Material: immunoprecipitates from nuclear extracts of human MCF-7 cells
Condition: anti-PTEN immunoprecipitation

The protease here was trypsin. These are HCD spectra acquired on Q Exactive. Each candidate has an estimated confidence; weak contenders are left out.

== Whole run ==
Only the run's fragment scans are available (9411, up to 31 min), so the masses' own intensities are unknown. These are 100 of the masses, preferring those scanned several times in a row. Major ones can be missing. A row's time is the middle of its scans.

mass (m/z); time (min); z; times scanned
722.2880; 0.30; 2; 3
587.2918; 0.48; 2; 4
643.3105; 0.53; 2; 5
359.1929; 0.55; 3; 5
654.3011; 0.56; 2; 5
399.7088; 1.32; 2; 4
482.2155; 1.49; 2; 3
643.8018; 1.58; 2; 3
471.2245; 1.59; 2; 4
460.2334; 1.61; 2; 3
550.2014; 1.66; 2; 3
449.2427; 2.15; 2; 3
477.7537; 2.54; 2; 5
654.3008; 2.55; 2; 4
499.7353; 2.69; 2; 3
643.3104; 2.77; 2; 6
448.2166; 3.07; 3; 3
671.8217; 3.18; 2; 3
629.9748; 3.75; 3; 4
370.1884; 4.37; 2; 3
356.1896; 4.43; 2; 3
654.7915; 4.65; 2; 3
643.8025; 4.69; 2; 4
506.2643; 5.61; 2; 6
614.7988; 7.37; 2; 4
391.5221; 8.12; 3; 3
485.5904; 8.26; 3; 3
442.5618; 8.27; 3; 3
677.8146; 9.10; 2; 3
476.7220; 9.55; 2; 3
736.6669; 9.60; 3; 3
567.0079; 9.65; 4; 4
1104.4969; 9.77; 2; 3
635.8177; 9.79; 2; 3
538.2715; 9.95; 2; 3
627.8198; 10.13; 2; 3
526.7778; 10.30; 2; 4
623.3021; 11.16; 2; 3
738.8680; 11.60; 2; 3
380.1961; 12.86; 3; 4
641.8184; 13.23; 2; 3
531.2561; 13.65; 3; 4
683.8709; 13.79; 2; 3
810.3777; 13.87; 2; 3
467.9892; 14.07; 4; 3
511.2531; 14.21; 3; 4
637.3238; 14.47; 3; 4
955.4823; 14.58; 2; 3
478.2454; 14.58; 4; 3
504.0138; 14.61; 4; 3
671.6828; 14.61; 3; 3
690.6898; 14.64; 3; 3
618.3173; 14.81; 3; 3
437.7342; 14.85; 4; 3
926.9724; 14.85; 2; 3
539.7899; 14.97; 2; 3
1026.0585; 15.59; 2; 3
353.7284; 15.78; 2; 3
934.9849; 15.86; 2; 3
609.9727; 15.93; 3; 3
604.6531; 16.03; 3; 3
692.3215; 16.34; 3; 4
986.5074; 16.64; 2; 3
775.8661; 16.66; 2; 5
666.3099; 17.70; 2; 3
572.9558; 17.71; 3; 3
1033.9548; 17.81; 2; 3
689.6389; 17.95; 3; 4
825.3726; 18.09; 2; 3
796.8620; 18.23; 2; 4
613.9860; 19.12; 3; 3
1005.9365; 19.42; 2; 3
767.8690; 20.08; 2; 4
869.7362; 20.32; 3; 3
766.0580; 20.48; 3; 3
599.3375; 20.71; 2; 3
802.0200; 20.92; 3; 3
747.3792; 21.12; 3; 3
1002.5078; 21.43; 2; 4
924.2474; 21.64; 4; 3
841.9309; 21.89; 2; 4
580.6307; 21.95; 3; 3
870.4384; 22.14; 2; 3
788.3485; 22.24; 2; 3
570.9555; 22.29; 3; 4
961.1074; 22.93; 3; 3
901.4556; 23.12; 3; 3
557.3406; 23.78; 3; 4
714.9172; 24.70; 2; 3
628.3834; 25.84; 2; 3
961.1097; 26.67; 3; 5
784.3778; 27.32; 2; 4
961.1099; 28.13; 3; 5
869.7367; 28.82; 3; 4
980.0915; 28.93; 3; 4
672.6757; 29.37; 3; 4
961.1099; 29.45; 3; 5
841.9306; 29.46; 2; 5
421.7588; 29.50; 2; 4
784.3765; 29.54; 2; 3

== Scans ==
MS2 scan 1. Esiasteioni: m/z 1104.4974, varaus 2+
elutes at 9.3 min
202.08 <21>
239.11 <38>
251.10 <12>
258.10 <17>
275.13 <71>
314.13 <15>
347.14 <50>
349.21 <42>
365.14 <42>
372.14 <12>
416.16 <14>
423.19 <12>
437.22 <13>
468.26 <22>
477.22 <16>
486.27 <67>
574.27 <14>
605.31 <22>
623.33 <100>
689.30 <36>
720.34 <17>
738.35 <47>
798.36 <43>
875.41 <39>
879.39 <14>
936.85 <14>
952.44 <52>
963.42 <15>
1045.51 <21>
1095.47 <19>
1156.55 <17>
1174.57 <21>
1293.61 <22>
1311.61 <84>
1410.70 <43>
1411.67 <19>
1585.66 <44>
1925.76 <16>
First choice: NSYSC[Carbamidomethyl]SVVHEGLHN[Deamidated]HHTTK
Confidence: firm
Identified fragments:
- 349.21: y3+ +TTK
- 486.27: y4+ +H
- 623.33: y5+ +H
- 738.35: y6+ +N[Deamidated]
- 875.41: y7+ +H
- 1045.51: y9+ +GL
- 1174.57: y10+ +E
- 1311.61: y11+ +H
- 1410.70: y12+ +V
- 202.08: b2+ +NS
- 365.14: b3+ +Y
- 1585.66: b14+
- 468.26: y4-H2O+
- 605.31: y5-H2O+
- 720.34: y6-H2O+
- 1156.55: y10-H2O+
- 1293.61: y11-H2O+
- 347.14: b3-H2O+
- 239.11: internal-HT
- 251.10: internal-SY
- 275.13: internal-HH
- 477.22: internal-HHTT

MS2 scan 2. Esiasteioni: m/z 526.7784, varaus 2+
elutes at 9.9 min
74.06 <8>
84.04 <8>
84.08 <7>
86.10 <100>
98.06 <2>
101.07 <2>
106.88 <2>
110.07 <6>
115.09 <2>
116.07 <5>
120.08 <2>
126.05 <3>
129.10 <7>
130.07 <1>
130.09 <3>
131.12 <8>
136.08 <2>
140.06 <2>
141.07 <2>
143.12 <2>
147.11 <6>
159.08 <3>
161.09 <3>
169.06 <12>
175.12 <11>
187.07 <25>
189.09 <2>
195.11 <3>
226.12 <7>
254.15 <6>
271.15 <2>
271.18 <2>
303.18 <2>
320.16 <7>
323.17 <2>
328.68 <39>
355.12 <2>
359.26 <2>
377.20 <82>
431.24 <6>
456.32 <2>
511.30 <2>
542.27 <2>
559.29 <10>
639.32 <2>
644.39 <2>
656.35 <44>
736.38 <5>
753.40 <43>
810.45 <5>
First choice: EGIPPQQQR
Confidence: firm
Source protein: Ubiquitin-like protein NEDD8 (NEDD8, Q15843)
Identified fragments:
- 175.12: y1+ +R
- 303.18: y2+ +Q
- 431.24: y3+ +Q
- 559.29: y4+ +Q
- 656.35: y5+ +P
- 328.68: y5++
- 753.40: y6+ +P
- 377.20: y6++
- 187.07: b2+ +EG
- 542.27: y4-NH3+
- 639.32: y5-NH3+
- 320.16: y5-NH3++
- 736.38: y6-NH3+
- 169.06: b2-H2O+
- 159.08: a2+
- 195.11: internal-PP
- 226.12: internal-PQ
- 323.17: internal-PPQ
- 84.04: Imm-E-H2O
- 86.10: Imm-L/I
- 101.07: Imm-Q

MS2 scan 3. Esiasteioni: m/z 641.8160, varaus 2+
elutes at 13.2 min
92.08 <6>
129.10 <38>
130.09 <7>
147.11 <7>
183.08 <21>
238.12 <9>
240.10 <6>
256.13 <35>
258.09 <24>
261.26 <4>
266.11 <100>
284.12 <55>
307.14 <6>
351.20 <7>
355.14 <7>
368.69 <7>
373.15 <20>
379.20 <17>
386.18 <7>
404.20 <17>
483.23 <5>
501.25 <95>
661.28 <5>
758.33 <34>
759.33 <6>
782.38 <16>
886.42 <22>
First choice: [Formyl]-GPTIKPC[Carbamidomethyl]PPC[Carbamidomethyl]K
Confidence: good
Identified fragments:
- 147.11: y1+ +K
- 307.14: y2+ +C[Carbamidomethyl]
- 404.20: y3+ +P
- 501.25: y4+ +P
- 661.28: y5+ +C[Carbamidomethyl]
- 758.33: y6+ +P
- 886.42: y7+ +K
- 183.08: b2+ +[Formyl]-GP
- 284.12: b3+ +T
- 782.38: b7+
- 129.10: y1-H2O+
- 130.09: y1-NH3+
- 386.18: y3-H2O+
- 483.23: y4-H2O+
- 266.11: b3-H2O+
- 379.20: b4-H2O+
- 256.13: a3+
- 258.09: internal-PC[Carbamidomethyl]
- 355.14: internal-PC[Carbamidomethyl]P

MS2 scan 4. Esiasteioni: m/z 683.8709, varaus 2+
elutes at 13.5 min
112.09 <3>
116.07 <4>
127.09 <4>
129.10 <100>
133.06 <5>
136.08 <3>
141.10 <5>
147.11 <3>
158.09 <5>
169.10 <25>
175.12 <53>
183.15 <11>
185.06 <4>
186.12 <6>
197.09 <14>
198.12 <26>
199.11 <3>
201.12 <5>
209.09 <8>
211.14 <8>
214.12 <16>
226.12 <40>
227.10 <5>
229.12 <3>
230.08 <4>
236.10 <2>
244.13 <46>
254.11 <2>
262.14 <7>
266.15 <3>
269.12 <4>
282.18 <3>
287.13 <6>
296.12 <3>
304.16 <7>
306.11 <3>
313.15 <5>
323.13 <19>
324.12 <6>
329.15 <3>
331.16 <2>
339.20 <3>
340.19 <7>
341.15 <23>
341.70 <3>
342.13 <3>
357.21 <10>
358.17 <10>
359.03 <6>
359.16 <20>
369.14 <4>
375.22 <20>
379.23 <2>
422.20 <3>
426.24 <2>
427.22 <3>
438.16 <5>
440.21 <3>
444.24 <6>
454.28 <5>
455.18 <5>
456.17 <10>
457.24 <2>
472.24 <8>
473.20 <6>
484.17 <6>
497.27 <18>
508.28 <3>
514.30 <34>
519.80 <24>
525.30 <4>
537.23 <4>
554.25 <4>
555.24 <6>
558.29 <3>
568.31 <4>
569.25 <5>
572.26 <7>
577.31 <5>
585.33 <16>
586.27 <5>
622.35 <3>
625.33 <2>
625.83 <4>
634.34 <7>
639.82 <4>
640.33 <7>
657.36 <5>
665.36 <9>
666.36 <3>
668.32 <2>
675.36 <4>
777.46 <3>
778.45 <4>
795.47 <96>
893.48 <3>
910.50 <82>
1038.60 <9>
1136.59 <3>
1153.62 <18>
First choice: VNN[Deamidated]KDLPAPIER
Confidence: firm
Identified fragments:
- 175.12: y1+ +R
- 304.16: y2+ +E
- 514.30: y4+ +PI
- 585.33: y5+ +A
- 341.70: y6++ +P
- 795.47: y7+ +L
- 910.50: y8+ +D
- 1038.60: y9+ +K
- 519.80: y9++
- 1153.62: y10+ +N[Deamidated]
- 577.31: y10++
- 634.34: y11++ +N
- 214.12: b2+ +VN
- 329.15: b3+ +N[Deamidated]
- 457.24: b4+ +K
- 572.26: b5+ +D
- 427.22: b8++ +LPA
- 158.09: y1-NH3+
- 287.13: y2-NH3+
- 497.27: y4-NH3+
- 568.31: y5-NH3+
- 665.36: y6-NH3+
- 777.46: y7-H2O+
- 778.45: y7-NH3+
- 893.48: y8-NH3+
- 1136.59: y10-NH3+
- 625.33: y11-H2O++
- 625.83: y11-NH3++
- 197.09: b2-NH3+
- 440.21: b4-NH3+
- 554.25: b5-H2O+
- 555.24: b5-NH3+
- 668.32: b6-NH3+
- 186.12: a2+
- 675.36: parent-NH3++
- 141.10: internal-PA-CO
- 169.10: internal-PA
- 183.15: internal-LP-CO
- 201.12: internal-DL-CO
- 211.14: internal-LP
- 229.12: internal-DL
- 230.08: internal-NN[Deamidated]
- 244.13: internal-N[Deamidated]K
- 266.15: internal-PAP
- 282.18: internal-LPA
- 357.21: internal-KDL
- 358.17: internal-NN[Deamidated]K
- 359.16: internal-N[Deamidated]KD
- 379.23: internal-LPAP
- 473.20: internal-NN[Deamidated]KD
- 508.28: internal-PAPIE
- 112.09: Imm-R-NH3

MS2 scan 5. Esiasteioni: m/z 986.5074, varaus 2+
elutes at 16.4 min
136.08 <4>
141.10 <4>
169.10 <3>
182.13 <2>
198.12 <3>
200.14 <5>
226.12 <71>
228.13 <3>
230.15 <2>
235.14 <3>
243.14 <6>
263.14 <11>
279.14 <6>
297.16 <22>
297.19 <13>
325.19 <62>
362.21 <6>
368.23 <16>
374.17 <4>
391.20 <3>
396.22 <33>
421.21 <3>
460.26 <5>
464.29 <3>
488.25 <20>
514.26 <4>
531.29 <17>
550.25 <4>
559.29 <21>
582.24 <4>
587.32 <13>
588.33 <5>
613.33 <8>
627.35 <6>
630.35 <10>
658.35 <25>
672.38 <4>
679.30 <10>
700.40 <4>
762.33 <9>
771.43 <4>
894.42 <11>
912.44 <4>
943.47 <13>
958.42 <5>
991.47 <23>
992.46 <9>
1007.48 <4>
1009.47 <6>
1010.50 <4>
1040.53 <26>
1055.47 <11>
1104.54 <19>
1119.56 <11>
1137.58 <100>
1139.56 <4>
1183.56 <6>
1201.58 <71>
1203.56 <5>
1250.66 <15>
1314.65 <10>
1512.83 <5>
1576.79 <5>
First choice: APQVYVLPPPEEEM[Oxidation]TKK
Confidence: good
Identified fragments:
- 1007.48: y8+
- 1201.58: y10+ +PP
- 1314.65: y11+ +L
- 1576.79: y13+ +YV
- 169.10: b2+ +AP
- 297.16: b3+ +Q
- 396.22: b4+ +V
- 559.29: b5+ +Y
- 658.35: b6+ +V
- 588.33: y5-CH4SO+
- 943.47: y8-CH4SO+
- 1040.53: y9-CH4SO+
- 1137.58: y10-CH4SO+
- 1183.56: y10-H2O+
- 1250.66: y11-CH4SO+
- 279.14: b3-H2O+
- 141.10: a2+
- 368.23: a4+
- 325.19: internal-PQV
- 362.21: internal-VYV
- 391.20: internal-QVY
- 421.21: internal-PPPE
- 488.25: internal-PQVY
- 550.25: internal-PPPEE
- 582.24: internal-PPEEE
- 587.32: internal-PQVYV
- 679.30: internal-PPPEEE
- 136.08: Imm-Y

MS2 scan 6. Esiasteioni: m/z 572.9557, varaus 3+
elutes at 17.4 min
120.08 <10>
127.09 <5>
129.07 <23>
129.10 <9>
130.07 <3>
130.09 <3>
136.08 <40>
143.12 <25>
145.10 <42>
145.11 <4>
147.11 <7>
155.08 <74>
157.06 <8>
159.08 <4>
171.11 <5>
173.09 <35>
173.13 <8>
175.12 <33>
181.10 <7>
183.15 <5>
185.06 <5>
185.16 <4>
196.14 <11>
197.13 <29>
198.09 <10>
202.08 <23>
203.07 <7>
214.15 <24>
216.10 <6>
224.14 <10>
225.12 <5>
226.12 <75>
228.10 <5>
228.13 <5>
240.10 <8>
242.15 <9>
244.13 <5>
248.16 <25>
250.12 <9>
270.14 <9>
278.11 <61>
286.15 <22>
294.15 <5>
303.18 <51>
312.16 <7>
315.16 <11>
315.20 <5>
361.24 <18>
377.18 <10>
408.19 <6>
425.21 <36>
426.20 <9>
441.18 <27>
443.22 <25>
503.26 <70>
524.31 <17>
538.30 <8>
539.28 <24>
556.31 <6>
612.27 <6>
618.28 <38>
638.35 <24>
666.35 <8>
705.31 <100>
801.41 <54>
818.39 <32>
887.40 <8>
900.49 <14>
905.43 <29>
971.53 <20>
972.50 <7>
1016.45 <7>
First choice: QISNLQQSISDAEQR
Confidence: firm
Source protein: Keratin, type II cytoskeletal 1 (KRT1, P04264) (or a close relative), a common contaminant
Identified fragments:
- 175.12: y1+ +R
- 303.18: y2+ +Q
- 503.26: y4+ +AE
- 618.28: y5+ +D
- 705.31: y6+ +S
- 818.39: y7+ +I
- 905.43: y8+ +S
- 242.15: b2+ +QI
- 443.22: b4+ +SN
- 556.31: b5+ +L
- 286.15: y2-NH3+
- 1016.45: y9-NH3+
- 224.14: b2-H2O+
- 225.12: b2-NH3+
- 312.16: b3-NH3+
- 425.21: b4-H2O+
- 426.20: b4-NH3+
- 538.30: b5-H2O+
- 539.28: b5-NH3+
- 666.35: b6-H2O+
- 214.15: a2+
- 315.16: internal-ISN

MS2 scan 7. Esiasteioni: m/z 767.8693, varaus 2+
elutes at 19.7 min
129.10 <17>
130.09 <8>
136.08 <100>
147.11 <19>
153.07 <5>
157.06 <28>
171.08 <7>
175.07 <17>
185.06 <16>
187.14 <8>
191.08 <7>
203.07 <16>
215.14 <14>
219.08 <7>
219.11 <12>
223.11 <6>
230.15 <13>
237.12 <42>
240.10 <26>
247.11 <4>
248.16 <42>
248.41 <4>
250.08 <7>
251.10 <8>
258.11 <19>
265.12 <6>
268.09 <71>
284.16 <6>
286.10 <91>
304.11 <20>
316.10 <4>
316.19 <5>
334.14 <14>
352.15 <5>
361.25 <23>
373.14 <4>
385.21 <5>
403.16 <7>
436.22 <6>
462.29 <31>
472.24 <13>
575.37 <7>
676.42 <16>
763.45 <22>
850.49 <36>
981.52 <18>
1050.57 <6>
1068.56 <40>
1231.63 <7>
First choice: DSTYSMSSTLTLTK
Confidence: firm
Identified fragments:
- 147.11: y1+ +K
- 248.16: y2+ +T
- 361.25: y3+ +L
- 462.29: y4+ +T
- 575.37: y5+ +L
- 676.42: y6+ +T
- 763.45: y7+ +S
- 850.49: y8+ +S
- 981.52: y9+ +M
- 1068.56: y10+ +S
- 1231.63: y11+ +Y
- 203.07: b2+ +DS
- 304.11: b3+ +T
- 129.10: y1-H2O+
- 130.09: y1-NH3+
- 230.15: y2-H2O+
- 185.06: b2-H2O+
- 286.10: b3-H2O+
- 175.07: a2+
- 187.14: internal-TL-CO
- 191.08: internal-SM-CO
- 215.14: internal-TL
- 219.08: internal-SM
- 223.11: internal-YS-CO
- 237.12: internal-TY-CO
- 247.11: internal-TY-H2O
- 251.10: internal-YS
- 265.12: internal-TY
- 316.19: internal-TLT
- 334.14: internal-STY-H2O
- 352.15: internal-STY
- 136.08: Imm-Y

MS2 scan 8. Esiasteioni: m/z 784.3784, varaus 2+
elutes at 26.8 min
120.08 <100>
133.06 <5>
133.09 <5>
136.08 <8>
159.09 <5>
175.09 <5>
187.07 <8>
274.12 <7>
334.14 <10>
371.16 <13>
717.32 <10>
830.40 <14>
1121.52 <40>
First choice: DAFLGSFLYEYSR
Confidence: good
Source protein: Albumin (ALB, P02769, Bos taurus), a common contaminant
Identified fragments:
- 717.32: y5+
- 830.40: y6+ +L
- 1121.52: y9+ +GSF
- 187.07: b2+ +DA
- 334.14: b3+ +F
- 120.08: Imm-F
- 136.08: Imm-Y

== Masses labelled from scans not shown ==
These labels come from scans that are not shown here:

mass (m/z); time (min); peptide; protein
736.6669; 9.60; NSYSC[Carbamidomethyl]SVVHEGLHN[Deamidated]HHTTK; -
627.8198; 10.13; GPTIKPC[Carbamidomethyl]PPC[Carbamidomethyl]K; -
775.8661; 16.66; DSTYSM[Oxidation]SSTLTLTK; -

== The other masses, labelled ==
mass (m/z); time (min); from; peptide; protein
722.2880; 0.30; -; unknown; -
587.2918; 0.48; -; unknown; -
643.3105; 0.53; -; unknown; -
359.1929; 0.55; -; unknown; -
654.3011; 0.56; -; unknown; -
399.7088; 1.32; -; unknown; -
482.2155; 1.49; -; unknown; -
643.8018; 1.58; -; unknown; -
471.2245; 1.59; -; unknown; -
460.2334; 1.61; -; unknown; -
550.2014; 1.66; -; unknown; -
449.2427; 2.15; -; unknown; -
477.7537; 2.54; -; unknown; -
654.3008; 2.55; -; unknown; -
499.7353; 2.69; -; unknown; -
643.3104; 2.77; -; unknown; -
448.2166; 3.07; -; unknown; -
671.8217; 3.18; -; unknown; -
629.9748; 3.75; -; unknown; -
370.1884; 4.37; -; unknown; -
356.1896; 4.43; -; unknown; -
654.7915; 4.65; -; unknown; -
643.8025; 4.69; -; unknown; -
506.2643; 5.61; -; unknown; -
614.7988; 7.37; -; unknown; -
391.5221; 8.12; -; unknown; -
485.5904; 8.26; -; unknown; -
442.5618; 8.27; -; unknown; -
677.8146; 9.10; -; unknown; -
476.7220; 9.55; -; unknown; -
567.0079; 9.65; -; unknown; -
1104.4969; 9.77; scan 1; NSYSC[Carbamidomethyl]SVVHEGLHN[Deamidated]HHTTK; -
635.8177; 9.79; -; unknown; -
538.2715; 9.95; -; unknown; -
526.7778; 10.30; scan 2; EGIPPQQQR; NEDD8
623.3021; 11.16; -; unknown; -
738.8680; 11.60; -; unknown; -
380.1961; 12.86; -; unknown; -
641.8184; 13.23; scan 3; [Formyl]-GPTIKPC[Carbamidomethyl]PPC[Carbamidomethyl]K; -
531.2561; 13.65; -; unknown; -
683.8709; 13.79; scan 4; VNN[Deamidated]KDLPAPIER; -
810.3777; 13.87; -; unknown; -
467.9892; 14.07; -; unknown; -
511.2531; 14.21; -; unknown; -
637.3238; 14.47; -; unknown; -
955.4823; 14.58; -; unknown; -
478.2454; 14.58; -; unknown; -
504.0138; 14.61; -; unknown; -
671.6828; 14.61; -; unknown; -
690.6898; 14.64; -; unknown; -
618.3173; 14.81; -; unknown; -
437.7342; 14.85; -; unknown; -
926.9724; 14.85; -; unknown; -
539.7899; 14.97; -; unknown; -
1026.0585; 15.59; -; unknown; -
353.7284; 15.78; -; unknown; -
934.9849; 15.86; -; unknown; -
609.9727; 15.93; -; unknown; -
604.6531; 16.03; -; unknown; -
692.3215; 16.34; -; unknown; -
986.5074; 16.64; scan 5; APQVYVLPPPEEEM[Oxidation]TKK; -
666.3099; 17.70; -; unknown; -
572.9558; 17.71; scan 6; QISNLQQSISDAEQR; KRT1 (or a close relative), a contaminant
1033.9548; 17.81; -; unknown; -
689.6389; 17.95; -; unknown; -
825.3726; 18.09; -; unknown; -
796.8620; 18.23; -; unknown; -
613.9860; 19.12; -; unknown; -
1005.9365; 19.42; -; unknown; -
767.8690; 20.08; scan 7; DSTYSMSSTLTLTK; -
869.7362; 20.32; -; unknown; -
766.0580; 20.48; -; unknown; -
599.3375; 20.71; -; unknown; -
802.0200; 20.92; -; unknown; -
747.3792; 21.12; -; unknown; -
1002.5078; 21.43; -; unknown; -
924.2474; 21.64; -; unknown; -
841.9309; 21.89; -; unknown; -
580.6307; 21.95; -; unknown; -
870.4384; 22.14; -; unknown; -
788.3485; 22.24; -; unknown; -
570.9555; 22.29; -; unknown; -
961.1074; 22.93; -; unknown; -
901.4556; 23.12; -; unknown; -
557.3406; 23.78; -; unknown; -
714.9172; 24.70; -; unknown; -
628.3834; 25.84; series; probably an ethoxylated polymer, in a series with steps of C2H4O; -
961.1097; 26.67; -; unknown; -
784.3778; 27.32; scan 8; DAFLGSFLYEYSR; ALB of Bos taurus, a contaminant
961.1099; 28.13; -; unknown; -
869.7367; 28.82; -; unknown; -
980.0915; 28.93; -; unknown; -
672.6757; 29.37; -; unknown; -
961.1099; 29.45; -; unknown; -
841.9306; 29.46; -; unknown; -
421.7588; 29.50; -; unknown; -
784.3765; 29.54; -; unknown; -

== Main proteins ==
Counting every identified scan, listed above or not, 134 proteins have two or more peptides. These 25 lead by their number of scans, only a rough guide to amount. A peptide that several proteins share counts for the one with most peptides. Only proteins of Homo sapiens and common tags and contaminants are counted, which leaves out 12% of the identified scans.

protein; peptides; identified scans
Albumin (ALB, P02769, Bos taurus), a common contaminant; 57; 116
Myosin-10 (MYH10, P35580); 78; 98
Myosin-9 (MYH9, P35579); 54; 68
Actin, cytoplasmic 2 (ACTG1, P63261); 28; 65
Keratin, type II cytoskeletal 1 (KRT1, P04264), a common contaminant; 27; 36
Unconventional myosin-Ib (MYO1B, O43795); 27; 32
Poly [ADP-ribose] polymerase 1 (PARP1, P09874); 28; 31
Keratin, type I cytoskeletal 10 (KRT10, P13645), a common contaminant; 26; 31
Vimentin (VIM, P08670); 26; 30
Unconventional myosin-Ic (MYO1C, O00159); 27; 28
Keratin, type II cytoskeletal 2 epidermal (KRT2, P35908), a common contaminant; 25; 28
Angiomotin (AMOT, Q4VCS5); 24; 27
Drebrin (DBN1, Q16643); 19; 26
Immunoglobulin G-binding protein G (spg, P06654, Streptococcus sp.), a common contaminant; 13; 21
Unconventional myosin-Id (MYO1D, O94832); 17; 19
Keratin, type I cytoskeletal 9 (KRT9, P35527), a common contaminant; 16; 19
Heat shock 70 kDa protein 1A (HSPA1A, P0DMV8); 13; 17
Alpha-S1-casein (CSN1S1, P02662, Bos taurus), a common contaminant; 9; 17
Heat shock cognate 71 kDa protein (HSPA8, P11142); 13; 15
Tubulin alpha-1B chain (TUBA1B, P68363) (or a close relative); 12; 15
Tubulin beta chain (TUBB, P07437); 11; 15
Trypsin (P00761, Sus scrofa), a common contaminant; 8; 15
Glutathione S-transferase P (GSTP1, P09211); 9; 14
Beta-lactoglobulin (LGB, P02754, Bos taurus), a common contaminant; 9; 14
DNA topoisomerase 1 (TOP1, P11387); 13; 13